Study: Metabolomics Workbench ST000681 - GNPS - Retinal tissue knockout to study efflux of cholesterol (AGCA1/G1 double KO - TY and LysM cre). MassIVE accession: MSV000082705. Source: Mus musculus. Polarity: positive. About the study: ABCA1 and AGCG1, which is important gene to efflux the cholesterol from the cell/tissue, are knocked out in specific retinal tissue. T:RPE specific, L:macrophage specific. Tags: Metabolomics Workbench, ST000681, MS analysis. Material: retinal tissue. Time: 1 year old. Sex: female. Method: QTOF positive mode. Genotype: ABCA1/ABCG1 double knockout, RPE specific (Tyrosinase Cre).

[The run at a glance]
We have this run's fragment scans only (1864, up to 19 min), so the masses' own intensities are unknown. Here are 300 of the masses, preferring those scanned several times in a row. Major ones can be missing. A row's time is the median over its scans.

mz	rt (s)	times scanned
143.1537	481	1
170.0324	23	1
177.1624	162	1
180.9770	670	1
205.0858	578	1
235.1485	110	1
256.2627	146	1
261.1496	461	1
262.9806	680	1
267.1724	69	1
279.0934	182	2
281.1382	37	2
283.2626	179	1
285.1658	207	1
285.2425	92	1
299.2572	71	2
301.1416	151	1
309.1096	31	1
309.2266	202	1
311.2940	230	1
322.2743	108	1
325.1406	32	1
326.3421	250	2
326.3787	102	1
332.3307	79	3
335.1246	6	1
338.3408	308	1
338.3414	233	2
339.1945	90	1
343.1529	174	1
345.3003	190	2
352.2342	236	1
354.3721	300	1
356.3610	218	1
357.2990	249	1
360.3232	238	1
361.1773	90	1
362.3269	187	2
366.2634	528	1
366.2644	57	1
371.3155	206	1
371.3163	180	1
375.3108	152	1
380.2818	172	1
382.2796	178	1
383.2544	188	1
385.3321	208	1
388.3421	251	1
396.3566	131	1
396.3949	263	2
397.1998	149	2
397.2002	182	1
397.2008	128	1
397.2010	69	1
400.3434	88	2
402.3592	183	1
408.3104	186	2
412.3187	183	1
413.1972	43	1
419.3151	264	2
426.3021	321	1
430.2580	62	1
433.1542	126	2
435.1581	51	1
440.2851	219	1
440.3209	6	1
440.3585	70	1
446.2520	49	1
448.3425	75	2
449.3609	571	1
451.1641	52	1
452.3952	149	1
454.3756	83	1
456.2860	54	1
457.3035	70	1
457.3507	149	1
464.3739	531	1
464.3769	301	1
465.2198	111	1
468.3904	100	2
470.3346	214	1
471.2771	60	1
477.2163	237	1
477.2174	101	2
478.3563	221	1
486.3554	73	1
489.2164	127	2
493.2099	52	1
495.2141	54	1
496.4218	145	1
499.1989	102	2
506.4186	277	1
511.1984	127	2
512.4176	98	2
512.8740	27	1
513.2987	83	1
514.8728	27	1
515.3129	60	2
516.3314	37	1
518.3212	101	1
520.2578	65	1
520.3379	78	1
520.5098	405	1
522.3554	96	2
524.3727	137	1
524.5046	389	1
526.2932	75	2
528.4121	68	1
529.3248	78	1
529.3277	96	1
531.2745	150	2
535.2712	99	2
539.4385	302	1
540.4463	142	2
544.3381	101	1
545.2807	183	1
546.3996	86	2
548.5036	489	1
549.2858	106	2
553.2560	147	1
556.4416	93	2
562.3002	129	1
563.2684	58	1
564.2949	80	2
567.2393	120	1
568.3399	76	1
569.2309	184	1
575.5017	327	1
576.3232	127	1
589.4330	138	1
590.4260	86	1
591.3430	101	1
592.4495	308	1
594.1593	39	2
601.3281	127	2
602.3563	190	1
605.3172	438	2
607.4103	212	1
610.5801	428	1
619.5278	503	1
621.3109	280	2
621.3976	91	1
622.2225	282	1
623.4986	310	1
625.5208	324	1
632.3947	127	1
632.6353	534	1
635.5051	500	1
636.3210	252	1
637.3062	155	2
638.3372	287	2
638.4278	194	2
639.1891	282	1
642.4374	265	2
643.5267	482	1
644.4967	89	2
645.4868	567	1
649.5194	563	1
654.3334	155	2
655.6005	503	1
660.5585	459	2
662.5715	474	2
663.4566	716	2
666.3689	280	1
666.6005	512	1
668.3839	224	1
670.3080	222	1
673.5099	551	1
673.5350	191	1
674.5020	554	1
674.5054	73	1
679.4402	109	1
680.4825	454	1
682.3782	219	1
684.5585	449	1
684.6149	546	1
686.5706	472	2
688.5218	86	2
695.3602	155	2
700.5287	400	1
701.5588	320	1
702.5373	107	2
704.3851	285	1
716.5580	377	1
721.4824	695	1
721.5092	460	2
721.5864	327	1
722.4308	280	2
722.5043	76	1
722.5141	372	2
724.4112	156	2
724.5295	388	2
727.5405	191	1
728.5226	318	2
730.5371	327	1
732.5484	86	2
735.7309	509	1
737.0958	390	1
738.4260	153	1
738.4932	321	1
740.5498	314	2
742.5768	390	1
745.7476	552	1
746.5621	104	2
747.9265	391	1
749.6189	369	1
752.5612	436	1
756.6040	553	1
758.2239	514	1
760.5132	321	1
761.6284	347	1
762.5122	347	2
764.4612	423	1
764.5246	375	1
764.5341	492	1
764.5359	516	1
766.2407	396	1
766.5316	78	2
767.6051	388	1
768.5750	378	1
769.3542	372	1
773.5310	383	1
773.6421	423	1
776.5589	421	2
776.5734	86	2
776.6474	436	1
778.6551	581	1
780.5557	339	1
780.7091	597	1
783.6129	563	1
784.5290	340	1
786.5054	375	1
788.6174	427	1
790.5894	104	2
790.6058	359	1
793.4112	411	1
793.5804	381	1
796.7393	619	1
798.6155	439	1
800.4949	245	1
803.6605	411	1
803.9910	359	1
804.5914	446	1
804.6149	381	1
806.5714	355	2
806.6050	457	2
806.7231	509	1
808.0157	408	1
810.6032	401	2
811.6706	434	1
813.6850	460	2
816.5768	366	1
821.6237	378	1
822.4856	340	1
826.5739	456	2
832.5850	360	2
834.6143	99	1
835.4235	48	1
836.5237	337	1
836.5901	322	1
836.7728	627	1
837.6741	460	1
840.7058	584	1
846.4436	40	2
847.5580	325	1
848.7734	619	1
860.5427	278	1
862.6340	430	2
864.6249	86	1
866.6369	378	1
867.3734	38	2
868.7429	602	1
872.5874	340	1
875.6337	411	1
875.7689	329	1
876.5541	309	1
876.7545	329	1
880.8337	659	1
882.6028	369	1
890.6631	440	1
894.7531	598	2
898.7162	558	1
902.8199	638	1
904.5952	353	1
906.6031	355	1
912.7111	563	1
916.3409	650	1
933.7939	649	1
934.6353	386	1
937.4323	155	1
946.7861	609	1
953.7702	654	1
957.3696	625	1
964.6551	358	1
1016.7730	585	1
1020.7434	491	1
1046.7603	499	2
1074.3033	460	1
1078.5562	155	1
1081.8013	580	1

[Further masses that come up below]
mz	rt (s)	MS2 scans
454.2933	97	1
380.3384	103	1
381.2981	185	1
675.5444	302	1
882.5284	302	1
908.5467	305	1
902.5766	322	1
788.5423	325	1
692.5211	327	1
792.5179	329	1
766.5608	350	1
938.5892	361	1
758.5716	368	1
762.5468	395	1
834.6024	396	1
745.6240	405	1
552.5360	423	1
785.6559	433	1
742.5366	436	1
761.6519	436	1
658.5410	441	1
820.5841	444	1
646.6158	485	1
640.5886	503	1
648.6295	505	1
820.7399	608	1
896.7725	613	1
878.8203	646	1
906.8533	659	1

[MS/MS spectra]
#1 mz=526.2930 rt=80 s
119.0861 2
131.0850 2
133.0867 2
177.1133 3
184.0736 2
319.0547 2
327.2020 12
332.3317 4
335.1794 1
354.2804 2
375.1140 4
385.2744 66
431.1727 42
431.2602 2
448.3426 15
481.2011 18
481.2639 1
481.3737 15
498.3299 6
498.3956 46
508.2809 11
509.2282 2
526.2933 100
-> lysophosphatidylethanolamine; LPE 22:6; C27H44NO7P; [M+H]+.
Annotated peaks: 526.2933: precursor | 508.2809: C27H43NO6P+ loss of H2O | 385.2744: C25H37O3+ | 332.3317: C23H42N+

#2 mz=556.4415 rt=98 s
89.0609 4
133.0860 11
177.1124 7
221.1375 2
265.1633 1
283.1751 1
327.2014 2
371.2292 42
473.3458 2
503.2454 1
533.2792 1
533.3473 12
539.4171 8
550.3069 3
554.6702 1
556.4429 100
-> [M+NH4]+ of C28H58O9; a weak lead is Octaethylene glycol monododecyl ether, CCCCCCCCCCCCOCCOCCOCCOCCOCCOCCOCCOCCO or something close to it. Likely class: Organooxygen compounds.
Annotated peaks: 556.4429: precursor | 539.4171: C28H59O9+ loss of NH3 | 371.2292: C16H35O9+ | 327.2014: C14H31O8+ | 221.1375: C10H21O5+ | 177.1124: C8H17O4+ | 133.0860: C6H13O3+

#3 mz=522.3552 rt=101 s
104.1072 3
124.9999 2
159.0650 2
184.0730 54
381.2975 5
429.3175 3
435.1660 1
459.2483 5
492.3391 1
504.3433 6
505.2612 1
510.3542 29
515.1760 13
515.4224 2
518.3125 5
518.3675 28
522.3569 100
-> lysophosphatidylcholine; LPC 18:1; C26H52NO7P; [M+H]+.
Annotated peaks: 522.3569: precursor | 504.3433: C26H51NO6P+ loss of H2O | 381.2975: C23H41O4+ | 184.0730: C5H15NO4P+ | 104.1072: C5H14NO+

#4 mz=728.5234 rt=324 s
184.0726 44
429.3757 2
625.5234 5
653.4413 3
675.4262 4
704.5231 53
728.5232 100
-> [M+H]+ of PC 32:3, C40H74NO8P (rule-based lipid annotation).
Annotated peaks: 728.5232: precursor | 184.0726: C5H15NO4P+

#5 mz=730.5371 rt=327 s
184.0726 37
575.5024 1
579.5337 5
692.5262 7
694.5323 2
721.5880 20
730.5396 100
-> Lipid: PC 32:2 (C40H76NO8P, [M+H]+).
Annotated peaks: 730.5396: precursor | 579.5337: C37H71O4+ | 575.5024: C37H67O4+ | 184.0726: C5H15NO4P+

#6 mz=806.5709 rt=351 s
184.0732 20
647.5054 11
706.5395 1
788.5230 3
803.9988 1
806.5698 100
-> PC 38:6, C46H80NO8P, [M+H]+; phosphatidylcholine by its class-specific fragments.
Annotated peaks: 806.5698: precursor | 647.5054: C43H67O4+ | 184.0732: C5H15NO4P+

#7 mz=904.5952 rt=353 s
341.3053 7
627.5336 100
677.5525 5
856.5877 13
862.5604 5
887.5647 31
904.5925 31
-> Lipid: PI 38:4 (C47H83O13P, [M+NH4]+).
Annotated peaks: 904.5925: precursor | 887.5647: C47H84O13P+ loss of NH3 | 627.5336: C41H71O4+ | 341.3053: C21H41O3+

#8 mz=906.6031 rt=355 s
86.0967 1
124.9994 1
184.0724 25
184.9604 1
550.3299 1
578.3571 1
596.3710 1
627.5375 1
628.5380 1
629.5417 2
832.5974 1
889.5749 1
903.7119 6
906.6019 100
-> [M+H]+ of PC 46:12, C54H84NO8P (rule-based lipid annotation).
Annotated peaks: 906.6019: precursor | 832.5974: C52H83NO5P+ loss of C2H2O3 | 184.0724: C5H15NO4P+ | 124.9994: C2H6O4P+

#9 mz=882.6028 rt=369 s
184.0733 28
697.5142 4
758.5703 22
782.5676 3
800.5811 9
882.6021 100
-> [M+H]+ of PC 44:10, C52H84NO8P (rule-based lipid annotation).
Annotated peaks: 882.6021: precursor | 697.5142: C40H74O7P+ | 184.0733: C5H15NO4P+

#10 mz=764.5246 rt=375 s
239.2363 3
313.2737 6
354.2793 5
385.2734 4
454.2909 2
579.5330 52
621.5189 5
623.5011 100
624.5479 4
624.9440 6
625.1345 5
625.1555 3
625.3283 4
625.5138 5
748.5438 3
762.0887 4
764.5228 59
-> Fragments are those of a phosphatidylethanolamine. Mass fits PE 38:6, C43H74NO8P, as [M+H]+.
Annotated peaks: 764.5228: precursor | 579.5330: C37H71O4+ | 385.2734: C25H37O3+ | 354.2793: C24H36NO+ | 313.2737: C19H37O3+

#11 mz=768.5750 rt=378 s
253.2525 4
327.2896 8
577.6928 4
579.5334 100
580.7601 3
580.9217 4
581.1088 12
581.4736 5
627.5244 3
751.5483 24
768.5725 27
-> Fragments are those of a phosphatidylglycerol (or its isomer BMP). Mass fits PG 34:0, C40H79O10P, as [M+NH4]+.
Annotated peaks: 768.5725: precursor | 751.5483: C40H80O10P+ loss of NH3 | 579.5334: C37H71O4+ | 327.2896: C20H39O3+

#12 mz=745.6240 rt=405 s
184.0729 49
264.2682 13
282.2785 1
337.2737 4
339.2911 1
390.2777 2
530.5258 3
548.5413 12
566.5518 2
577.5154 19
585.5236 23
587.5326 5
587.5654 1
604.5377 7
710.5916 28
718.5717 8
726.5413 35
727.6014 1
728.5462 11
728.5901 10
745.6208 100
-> sphingomyelin; SM 37:1;O2; C42H85N2O6P; [M+H]+. Sum composition; the individual chains are not resolved.
Annotated peaks: 745.6208: precursor | 585.5236: C39H69O3+ | 548.5413: C36H70NO2+ | 337.2737: C21H37O3+ | 264.2682: C18H34N+ | 184.0729: C5H15NO4P+

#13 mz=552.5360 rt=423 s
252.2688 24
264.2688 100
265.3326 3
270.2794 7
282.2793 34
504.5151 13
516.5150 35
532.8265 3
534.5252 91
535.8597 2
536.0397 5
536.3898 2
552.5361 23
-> Cer 18:1;O2/17:0, C35H69NO3, [M+H]+; ceramide by its class-specific fragments.
Annotated peaks: 552.5361: precursor | 534.5252: C35H68NO2+ loss of H2O | 516.5150: C35H66NO+ loss of 2 H2O | 504.5151: C34H66NO+ loss of CH4O2 | 282.2793: C18H36NO+ | 270.2794: C17H36NO+ | 264.2688: C18H34N+ | 252.2688: C17H34N+

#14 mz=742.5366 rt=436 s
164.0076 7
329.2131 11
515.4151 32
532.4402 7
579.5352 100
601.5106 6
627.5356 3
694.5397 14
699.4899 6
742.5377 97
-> Lipid PE 34:0 (C39H78NO8P, [M+Na]+); chains and positions are not fixed.
Annotated peaks: 742.5377: precursor | 699.4899: C37H73NaO8P+ loss of C2H5N | 694.5397: C37H77NO8P+ loss of C2HNa | 579.5352: C37H71O4+ | 164.0076: C2H8NNaO4P+

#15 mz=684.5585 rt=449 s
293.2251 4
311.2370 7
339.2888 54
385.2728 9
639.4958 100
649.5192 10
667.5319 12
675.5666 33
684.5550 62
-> Lipid: DG 18:1_22:6 (C43H70O5, [M+NH4]+).
Annotated peaks: 684.5550: precursor | 667.5319: C43H71O5+ loss of NH3 | 649.5192: C43H69O4+ loss of H2O + NH3 | 639.4958: C41H67O5+ loss of C2H7N | 385.2728: C25H37O3+ | 339.2888: C21H39O3+ | 311.2370: C22H31O+

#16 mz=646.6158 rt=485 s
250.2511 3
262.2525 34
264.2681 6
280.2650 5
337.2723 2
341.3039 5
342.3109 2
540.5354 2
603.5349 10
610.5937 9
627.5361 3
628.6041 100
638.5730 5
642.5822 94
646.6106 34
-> Tentatively the lipid Cer 42:3;O2 (C42H79NO3, [M+H]+).
Annotated peaks: 646.6106: precursor | 628.6041: C42H78NO2+ loss of H2O | 610.5937: C42H76NO+ loss of 2 H2O | 341.3039: C21H41O3+ | 264.2681: C18H34N+ | 262.2525: C18H32N+

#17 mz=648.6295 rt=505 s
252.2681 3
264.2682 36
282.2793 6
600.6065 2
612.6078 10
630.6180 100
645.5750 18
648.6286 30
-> Lipid: Cer 18:1;O2/24:1 (C42H81NO3, [M+H]+).
Annotated peaks: 648.6286: precursor | 630.6180: C42H80NO2+ loss of H2O | 612.6078: C42H78NO+ loss of 2 H2O | 282.2793: C18H36NO+ | 264.2682: C18H34N+

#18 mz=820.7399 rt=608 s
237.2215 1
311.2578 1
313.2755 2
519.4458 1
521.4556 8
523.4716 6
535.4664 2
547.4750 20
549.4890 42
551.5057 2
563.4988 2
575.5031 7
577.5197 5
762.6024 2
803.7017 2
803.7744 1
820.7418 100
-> Lipid: TG 48:2 (C51H94O6, [M+NH4]+).
Annotated peaks: 820.7418: precursor | 577.5197: C37H69O4+ | 575.5031: C37H67O4+ | 551.5057: C35H67O4+ | 549.4890: C35H65O4+ | 523.4716: C33H63O4+ | 521.4556: C33H61O4+

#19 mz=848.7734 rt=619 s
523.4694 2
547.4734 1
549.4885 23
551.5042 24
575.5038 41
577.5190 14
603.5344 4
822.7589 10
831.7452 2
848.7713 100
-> [M+NH4]+ of TG 50:2, C53H98O6 (rule-based lipid annotation).
Annotated peaks: 848.7713: precursor | 603.5344: C39H71O4+ | 577.5190: C37H69O4+ | 575.5038: C37H67O4+ | 551.5042: C35H67O4+ | 549.4885: C35H65O4+ | 523.4694: C33H63O4+

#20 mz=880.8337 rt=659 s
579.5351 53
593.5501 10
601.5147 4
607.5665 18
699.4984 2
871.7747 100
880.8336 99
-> triacylglycerol; TG 52:0; C55H106O6; [M+NH4]+.
Annotated peaks: 880.8336: precursor | 607.5665: C39H75O4+ | 593.5501: C38H73O4+ | 579.5351: C37H71O4+

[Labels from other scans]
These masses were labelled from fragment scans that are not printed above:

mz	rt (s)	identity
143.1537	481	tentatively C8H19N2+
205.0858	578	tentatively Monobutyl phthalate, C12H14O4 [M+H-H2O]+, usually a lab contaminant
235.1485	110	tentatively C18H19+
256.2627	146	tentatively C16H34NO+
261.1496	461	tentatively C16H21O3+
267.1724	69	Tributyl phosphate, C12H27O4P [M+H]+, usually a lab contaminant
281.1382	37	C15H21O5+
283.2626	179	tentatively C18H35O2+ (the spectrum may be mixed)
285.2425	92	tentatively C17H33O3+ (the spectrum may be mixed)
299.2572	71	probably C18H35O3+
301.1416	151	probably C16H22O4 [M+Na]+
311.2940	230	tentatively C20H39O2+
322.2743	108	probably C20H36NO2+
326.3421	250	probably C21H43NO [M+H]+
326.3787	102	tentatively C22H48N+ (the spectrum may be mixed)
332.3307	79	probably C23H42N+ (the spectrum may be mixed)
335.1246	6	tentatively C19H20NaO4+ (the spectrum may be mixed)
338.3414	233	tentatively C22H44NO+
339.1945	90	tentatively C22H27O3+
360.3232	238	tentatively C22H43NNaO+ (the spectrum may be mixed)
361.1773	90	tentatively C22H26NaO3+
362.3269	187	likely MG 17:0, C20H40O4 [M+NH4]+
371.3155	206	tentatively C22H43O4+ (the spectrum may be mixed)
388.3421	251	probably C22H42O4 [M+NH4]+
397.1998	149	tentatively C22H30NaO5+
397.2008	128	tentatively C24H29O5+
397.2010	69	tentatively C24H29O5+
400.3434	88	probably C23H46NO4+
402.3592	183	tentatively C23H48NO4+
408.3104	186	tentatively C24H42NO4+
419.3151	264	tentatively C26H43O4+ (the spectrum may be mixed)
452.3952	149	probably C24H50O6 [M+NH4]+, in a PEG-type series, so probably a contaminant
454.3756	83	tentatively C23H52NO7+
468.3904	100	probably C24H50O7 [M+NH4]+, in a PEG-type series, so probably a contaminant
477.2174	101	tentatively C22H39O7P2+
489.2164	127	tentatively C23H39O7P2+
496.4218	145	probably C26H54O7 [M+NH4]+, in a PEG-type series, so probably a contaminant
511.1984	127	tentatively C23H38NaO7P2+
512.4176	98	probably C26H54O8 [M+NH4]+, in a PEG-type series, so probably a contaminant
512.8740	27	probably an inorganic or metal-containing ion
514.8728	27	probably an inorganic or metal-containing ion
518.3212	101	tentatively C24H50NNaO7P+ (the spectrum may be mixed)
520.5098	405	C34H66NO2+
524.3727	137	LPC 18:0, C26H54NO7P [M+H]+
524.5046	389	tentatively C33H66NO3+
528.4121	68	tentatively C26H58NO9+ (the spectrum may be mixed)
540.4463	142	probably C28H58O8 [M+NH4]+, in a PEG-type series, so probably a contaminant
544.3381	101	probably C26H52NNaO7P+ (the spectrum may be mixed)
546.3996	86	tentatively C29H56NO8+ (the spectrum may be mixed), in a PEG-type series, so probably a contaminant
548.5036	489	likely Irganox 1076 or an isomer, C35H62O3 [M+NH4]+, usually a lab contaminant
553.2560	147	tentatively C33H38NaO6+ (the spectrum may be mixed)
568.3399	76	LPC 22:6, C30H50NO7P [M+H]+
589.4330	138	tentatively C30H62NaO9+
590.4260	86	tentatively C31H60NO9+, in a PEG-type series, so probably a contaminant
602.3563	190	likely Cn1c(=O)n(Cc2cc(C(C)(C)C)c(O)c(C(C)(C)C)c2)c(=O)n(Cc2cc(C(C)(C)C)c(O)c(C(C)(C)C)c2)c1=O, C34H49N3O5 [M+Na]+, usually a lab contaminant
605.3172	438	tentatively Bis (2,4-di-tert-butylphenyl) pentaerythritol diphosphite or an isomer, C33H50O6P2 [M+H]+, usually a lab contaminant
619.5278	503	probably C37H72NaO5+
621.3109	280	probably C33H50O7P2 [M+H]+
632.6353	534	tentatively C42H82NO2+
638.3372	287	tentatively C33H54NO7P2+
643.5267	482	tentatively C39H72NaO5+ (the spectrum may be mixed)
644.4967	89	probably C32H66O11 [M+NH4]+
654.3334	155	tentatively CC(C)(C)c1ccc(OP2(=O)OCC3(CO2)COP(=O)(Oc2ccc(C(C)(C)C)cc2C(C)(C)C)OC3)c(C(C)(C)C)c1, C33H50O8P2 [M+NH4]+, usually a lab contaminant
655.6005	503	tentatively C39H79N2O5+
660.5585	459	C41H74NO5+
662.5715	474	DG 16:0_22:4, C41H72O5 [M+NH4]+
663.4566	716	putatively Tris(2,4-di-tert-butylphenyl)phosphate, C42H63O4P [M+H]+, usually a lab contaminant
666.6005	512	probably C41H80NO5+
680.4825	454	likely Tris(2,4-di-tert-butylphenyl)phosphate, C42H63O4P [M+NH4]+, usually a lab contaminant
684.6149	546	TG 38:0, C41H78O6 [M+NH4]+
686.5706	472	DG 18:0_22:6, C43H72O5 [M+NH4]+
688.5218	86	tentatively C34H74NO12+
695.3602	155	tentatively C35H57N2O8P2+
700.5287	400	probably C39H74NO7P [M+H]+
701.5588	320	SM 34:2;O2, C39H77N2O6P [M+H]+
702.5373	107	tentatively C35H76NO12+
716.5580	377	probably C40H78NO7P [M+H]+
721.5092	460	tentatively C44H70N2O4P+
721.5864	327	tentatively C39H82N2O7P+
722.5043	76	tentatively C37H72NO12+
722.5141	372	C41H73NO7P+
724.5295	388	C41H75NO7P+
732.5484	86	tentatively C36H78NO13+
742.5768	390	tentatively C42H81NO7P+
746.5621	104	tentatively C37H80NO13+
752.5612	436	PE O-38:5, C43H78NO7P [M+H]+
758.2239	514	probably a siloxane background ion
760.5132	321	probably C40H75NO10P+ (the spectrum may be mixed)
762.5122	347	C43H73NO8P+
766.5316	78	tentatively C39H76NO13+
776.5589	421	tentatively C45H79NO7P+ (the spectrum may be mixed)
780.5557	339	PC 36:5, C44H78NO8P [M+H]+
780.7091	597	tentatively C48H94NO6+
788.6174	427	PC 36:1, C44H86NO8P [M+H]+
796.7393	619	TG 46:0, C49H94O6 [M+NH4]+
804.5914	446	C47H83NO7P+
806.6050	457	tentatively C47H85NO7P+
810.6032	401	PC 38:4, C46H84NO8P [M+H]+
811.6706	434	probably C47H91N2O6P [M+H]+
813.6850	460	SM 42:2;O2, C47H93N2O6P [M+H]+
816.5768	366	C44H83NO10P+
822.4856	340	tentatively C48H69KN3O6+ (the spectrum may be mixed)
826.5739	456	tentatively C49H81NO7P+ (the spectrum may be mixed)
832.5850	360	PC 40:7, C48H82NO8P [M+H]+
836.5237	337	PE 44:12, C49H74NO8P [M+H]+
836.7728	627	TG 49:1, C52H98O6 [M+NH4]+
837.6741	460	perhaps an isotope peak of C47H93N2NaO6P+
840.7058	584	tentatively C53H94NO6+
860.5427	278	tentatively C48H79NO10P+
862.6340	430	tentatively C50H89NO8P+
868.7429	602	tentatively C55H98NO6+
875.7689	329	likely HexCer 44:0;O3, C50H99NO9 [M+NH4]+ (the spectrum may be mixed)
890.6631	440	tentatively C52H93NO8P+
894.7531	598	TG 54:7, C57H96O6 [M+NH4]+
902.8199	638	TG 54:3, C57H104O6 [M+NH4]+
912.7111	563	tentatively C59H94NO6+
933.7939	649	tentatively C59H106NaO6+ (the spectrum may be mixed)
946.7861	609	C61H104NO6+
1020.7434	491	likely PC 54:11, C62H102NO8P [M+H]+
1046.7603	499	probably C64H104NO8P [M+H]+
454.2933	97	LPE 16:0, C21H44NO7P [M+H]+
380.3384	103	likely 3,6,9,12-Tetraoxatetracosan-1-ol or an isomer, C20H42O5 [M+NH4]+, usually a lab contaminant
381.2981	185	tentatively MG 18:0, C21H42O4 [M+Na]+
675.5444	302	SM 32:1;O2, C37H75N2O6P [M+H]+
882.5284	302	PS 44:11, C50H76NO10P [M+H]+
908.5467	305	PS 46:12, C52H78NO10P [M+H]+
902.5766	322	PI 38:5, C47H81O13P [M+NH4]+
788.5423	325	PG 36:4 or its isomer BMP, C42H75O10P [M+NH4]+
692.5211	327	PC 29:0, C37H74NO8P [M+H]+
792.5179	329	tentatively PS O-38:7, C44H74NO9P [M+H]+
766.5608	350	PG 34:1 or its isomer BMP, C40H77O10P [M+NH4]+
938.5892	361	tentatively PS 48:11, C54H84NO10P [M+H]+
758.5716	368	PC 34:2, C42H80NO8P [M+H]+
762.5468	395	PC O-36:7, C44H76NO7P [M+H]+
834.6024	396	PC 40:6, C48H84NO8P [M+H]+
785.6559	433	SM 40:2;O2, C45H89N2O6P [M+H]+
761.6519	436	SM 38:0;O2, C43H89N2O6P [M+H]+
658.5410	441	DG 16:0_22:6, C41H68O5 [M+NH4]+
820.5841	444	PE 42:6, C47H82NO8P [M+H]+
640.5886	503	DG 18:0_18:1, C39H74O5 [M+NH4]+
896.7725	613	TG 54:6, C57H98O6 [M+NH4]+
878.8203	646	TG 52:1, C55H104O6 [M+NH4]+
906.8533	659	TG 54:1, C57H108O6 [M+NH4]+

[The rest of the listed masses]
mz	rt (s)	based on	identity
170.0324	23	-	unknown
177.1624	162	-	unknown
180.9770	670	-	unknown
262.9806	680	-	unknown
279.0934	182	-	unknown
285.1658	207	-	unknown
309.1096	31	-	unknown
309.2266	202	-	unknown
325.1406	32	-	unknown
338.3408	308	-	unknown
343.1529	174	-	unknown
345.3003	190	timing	probably [M+H]+ of the molecule that gives 362.3269 (likely MG 17:0)
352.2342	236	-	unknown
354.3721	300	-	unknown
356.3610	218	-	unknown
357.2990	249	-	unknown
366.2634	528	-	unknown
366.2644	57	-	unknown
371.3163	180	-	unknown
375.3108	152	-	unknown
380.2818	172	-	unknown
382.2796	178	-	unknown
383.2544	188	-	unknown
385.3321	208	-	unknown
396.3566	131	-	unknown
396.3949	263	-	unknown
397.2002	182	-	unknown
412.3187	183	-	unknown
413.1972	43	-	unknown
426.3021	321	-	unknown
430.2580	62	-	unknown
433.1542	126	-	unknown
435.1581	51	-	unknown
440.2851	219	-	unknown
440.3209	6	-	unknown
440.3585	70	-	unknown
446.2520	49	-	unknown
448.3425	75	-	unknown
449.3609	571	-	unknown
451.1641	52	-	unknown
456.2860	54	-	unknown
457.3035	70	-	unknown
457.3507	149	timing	probably [M+Na]+ of the molecule that gives 452.3952 (C24H50O6), in a PEG-type series, so probably a contaminant
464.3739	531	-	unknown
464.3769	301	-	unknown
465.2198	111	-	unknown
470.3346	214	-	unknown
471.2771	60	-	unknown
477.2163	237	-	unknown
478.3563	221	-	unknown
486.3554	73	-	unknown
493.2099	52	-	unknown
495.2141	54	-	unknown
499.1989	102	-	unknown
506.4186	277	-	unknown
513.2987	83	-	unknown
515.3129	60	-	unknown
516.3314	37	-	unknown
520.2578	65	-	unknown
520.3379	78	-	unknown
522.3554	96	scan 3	LPC 18:1, C26H52NO7P [M+H]+
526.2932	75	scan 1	LPE 22:6, C27H44NO7P [M+H]+
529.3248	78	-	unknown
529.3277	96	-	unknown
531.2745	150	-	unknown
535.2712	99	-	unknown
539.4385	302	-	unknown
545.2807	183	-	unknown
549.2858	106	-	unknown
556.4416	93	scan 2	tentatively Octaethylene glycol monododecyl ether or an isomer, C28H58O9 [M+NH4]+, usually a lab contaminant
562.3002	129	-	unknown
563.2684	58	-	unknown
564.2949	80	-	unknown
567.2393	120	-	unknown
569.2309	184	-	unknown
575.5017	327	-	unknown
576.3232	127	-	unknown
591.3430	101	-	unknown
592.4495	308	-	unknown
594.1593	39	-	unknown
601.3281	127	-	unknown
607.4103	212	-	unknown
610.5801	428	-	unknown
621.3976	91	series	likely an ethoxylated polymer, in a series with steps of C2H4O
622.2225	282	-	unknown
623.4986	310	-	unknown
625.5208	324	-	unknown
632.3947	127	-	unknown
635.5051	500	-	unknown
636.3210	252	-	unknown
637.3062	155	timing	probably [M+H]+ of the molecule that gives 654.3334 (C33H50O8P2), usually a lab contaminant
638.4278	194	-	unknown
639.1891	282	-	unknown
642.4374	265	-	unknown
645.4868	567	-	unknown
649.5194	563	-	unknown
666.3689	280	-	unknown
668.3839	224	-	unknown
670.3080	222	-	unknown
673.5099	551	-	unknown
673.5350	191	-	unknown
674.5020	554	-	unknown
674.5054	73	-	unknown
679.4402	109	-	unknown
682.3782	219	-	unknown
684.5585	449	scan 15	DG 18:1_22:6, C43H70O5 [M+NH4]+
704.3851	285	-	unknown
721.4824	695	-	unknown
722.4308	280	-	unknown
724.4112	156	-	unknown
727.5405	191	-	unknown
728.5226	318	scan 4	PC 32:3, C40H74NO8P [M+H]+
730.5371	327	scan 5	PC 32:2, C40H76NO8P [M+H]+
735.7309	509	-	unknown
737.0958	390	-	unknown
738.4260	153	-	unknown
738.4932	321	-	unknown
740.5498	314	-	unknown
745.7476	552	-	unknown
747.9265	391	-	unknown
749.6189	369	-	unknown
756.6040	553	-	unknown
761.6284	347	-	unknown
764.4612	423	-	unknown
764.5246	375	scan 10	PE 38:6, C43H74NO8P [M+H]+
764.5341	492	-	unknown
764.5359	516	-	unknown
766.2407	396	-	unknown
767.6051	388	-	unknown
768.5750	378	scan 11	PG 34:0 or its isomer BMP, C40H79O10P [M+NH4]+
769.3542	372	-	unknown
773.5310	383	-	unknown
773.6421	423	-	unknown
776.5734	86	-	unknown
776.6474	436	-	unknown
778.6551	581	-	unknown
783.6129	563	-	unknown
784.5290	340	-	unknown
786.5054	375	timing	probably [M+Na]+ of the molecule that gives 764.5246 (PE 38:6)
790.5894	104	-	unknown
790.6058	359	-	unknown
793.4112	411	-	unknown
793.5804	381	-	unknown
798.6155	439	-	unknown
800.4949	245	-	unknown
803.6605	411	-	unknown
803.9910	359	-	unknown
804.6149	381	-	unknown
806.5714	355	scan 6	PC 38:6, C46H80NO8P [M+H]+
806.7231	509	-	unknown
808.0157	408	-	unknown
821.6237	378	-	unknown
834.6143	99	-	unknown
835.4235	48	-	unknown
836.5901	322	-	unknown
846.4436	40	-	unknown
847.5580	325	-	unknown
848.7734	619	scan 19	TG 50:2, C53H98O6 [M+NH4]+
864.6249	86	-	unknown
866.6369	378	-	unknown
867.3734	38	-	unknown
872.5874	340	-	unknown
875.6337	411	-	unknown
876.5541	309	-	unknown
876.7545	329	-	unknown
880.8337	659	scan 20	TG 52:0, C55H106O6 [M+NH4]+
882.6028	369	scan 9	PC 44:10, C52H84NO8P [M+H]+
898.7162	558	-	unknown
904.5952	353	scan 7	PI 38:4, C47H83O13P [M+NH4]+
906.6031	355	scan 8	PC 46:12, C54H84NO8P [M+H]+
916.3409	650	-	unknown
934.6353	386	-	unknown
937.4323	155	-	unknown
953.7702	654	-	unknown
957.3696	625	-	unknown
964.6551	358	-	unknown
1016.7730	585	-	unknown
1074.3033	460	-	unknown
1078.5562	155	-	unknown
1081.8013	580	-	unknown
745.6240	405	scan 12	SM 37:1;O2, C42H85N2O6P [M+H]+
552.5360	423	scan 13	Cer 18:1;O2/17:0, C35H69NO3 [M+H]+
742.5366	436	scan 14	PE 34:0, C39H78NO8P [M+Na]+
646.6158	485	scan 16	tentatively Cer 42:3;O2, C42H79NO3 [M+H]+
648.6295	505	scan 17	Cer 18:1;O2/24:1, C42H81NO3 [M+H]+
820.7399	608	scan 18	TG 48:2, C51H94O6 [M+NH4]+

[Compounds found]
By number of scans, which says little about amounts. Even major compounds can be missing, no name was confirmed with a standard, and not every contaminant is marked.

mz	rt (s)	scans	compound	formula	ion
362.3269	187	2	likely MG 17:0	C20H40O4	[M+NH4]+
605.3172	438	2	tentatively Bis (2,4-di-tert-butylphenyl) pentaerythritol diphosphite or an isomer, usually a lab contaminant	C33H50O6P2	[M+H]+
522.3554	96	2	LPC 18:1	C26H52NO7P	[M+H]+
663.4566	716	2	putatively Tris(2,4-di-tert-butylphenyl)phosphate, usually a lab contaminant	C42H63O4P	[M+H]+
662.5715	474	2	DG 16:0_22:4	C41H72O5	[M+NH4]+
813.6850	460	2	SM 42:2;O2	C47H93N2O6P	[M+H]+
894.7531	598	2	TG 54:7	C57H96O6	[M+NH4]+
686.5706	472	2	DG 18:0_22:6	C43H72O5	[M+NH4]+
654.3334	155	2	tentatively CC(C)(C)c1ccc(OP2(=O)OCC3(CO2)COP(=O)(Oc2ccc(C(C)(C)C)cc2C(C)(C)C)OC3)c(C(C)(C)C)c1, usually a lab contaminant	C33H50O8P2	[M+NH4]+
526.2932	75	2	LPE 22:6	C27H44NO7P	[M+H]+
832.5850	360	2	PC 40:7	C48H82NO8P	[M+H]+
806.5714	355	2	PC 38:6	C46H80NO8P	[M+H]+
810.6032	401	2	PC 38:4	C46H84NO8P	[M+H]+
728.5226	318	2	PC 32:3	C40H74NO8P	[M+H]+
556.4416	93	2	tentatively Octaethylene glycol monododecyl ether or an isomer, usually a lab contaminant	C28H58O9	[M+NH4]+
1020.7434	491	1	likely PC 54:11	C62H102NO8P	[M+H]+
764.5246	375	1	PE 38:6	C43H74NO8P	[M+H]+
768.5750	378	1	PG 34:0 or its isomer BMP	C40H79O10P	[M+NH4]+
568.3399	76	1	LPC 22:6	C30H50NO7P	[M+H]+
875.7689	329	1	likely HexCer 44:0;O3 (the spectrum may be mixed)	C50H99NO9	[M+NH4]+
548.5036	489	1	likely Irganox 1076 or an isomer, usually a lab contaminant	C35H62O3	[M+NH4]+
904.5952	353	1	PI 38:4	C47H83O13P	[M+NH4]+
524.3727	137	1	LPC 18:0	C26H54NO7P	[M+H]+
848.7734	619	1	TG 50:2	C53H98O6	[M+NH4]+
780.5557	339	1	PC 36:5	C44H78NO8P	[M+H]+
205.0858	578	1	tentatively Monobutyl phthalate, usually a lab contaminant	C12H14O4	[M+H-H2O]+
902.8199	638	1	TG 54:3	C57H104O6	[M+NH4]+
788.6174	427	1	PC 36:1	C44H86NO8P	[M+H]+
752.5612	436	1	PE O-38:5	C43H78NO7P	[M+H]+
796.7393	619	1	TG 46:0	C49H94O6	[M+NH4]+
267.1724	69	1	Tributyl phosphate, usually a lab contaminant	C12H27O4P	[M+H]+
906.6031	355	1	PC 46:12	C54H84NO8P	[M+H]+
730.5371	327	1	PC 32:2	C40H76NO8P	[M+H]+
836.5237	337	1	PE 44:12	C49H74NO8P	[M+H]+
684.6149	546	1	TG 38:0	C41H78O6	[M+NH4]+
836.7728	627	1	TG 49:1	C52H98O6	[M+NH4]+
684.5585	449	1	DG 18:1_22:6	C43H70O5	[M+NH4]+
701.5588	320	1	SM 34:2;O2	C39H77N2O6P	[M+H]+
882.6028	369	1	PC 44:10	C52H84NO8P	[M+H]+
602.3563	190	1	likely Cn1c(=O)n(Cc2cc(C(C)(C)C)c(O)c(C(C)(C)C)c2)c(=O)n(Cc2cc(C(C)(C)C)c(O)c(C(C)(C)C)c2)c1=O, usually a lab contaminant	C34H49N3O5	[M+Na]+
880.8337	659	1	TG 52:0	C55H106O6	[M+NH4]+
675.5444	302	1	SM 32:1;O2	C37H75N2O6P	[M+H]+
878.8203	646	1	TG 52:1	C55H104O6	[M+NH4]+
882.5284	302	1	PS 44:11	C50H76NO10P	[M+H]+
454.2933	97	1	LPE 16:0	C21H44NO7P	[M+H]+
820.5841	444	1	PE 42:6	C47H82NO8P	[M+H]+
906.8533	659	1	TG 54:1	C57H108O6	[M+NH4]+
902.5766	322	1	PI 38:5	C47H81O13P	[M+NH4]+
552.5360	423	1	Cer 18:1;O2/17:0	C35H69NO3	[M+H]+
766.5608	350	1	PG 34:1 or its isomer BMP	C40H77O10P	[M+NH4]+
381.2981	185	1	tentatively MG 18:0	C21H42O4	[M+Na]+
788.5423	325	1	PG 36:4 or its isomer BMP	C42H75O10P	[M+NH4]+
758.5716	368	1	PC 34:2	C42H80NO8P	[M+H]+
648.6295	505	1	Cer 18:1;O2/24:1	C42H81NO3	[M+H]+
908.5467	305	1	PS 46:12	C52H78NO10P	[M+H]+
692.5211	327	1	PC 29:0	C37H74NO8P	[M+H]+
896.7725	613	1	TG 54:6	C57H98O6	[M+NH4]+
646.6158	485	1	tentatively Cer 42:3;O2	C42H79NO3	[M+H]+
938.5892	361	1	tentatively PS 48:11	C54H84NO10P	[M+H]+
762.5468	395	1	PC O-36:7	C44H76NO7P	[M+H]+
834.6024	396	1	PC 40:6	C48H84NO8P	[M+H]+
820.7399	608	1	TG 48:2	C51H94O6	[M+NH4]+
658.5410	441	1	DG 16:0_22:6	C41H68O5	[M+NH4]+
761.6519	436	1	SM 38:0;O2	C43H89N2O6P	[M+H]+
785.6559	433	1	SM 40:2;O2	C45H89N2O6P	[M+H]+
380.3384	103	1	likely 3,6,9,12-Tetraoxatetracosan-1-ol or an isomer, usually a lab contaminant	C20H42O5	[M+NH4]+
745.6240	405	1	SM 37:1;O2	C42H85N2O6P	[M+H]+
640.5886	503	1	DG 18:0_18:1	C39H74O5	[M+NH4]+
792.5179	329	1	tentatively PS O-38:7	C44H74NO9P	[M+H]+
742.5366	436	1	PE 34:0	C39H78NO8P	[M+Na]+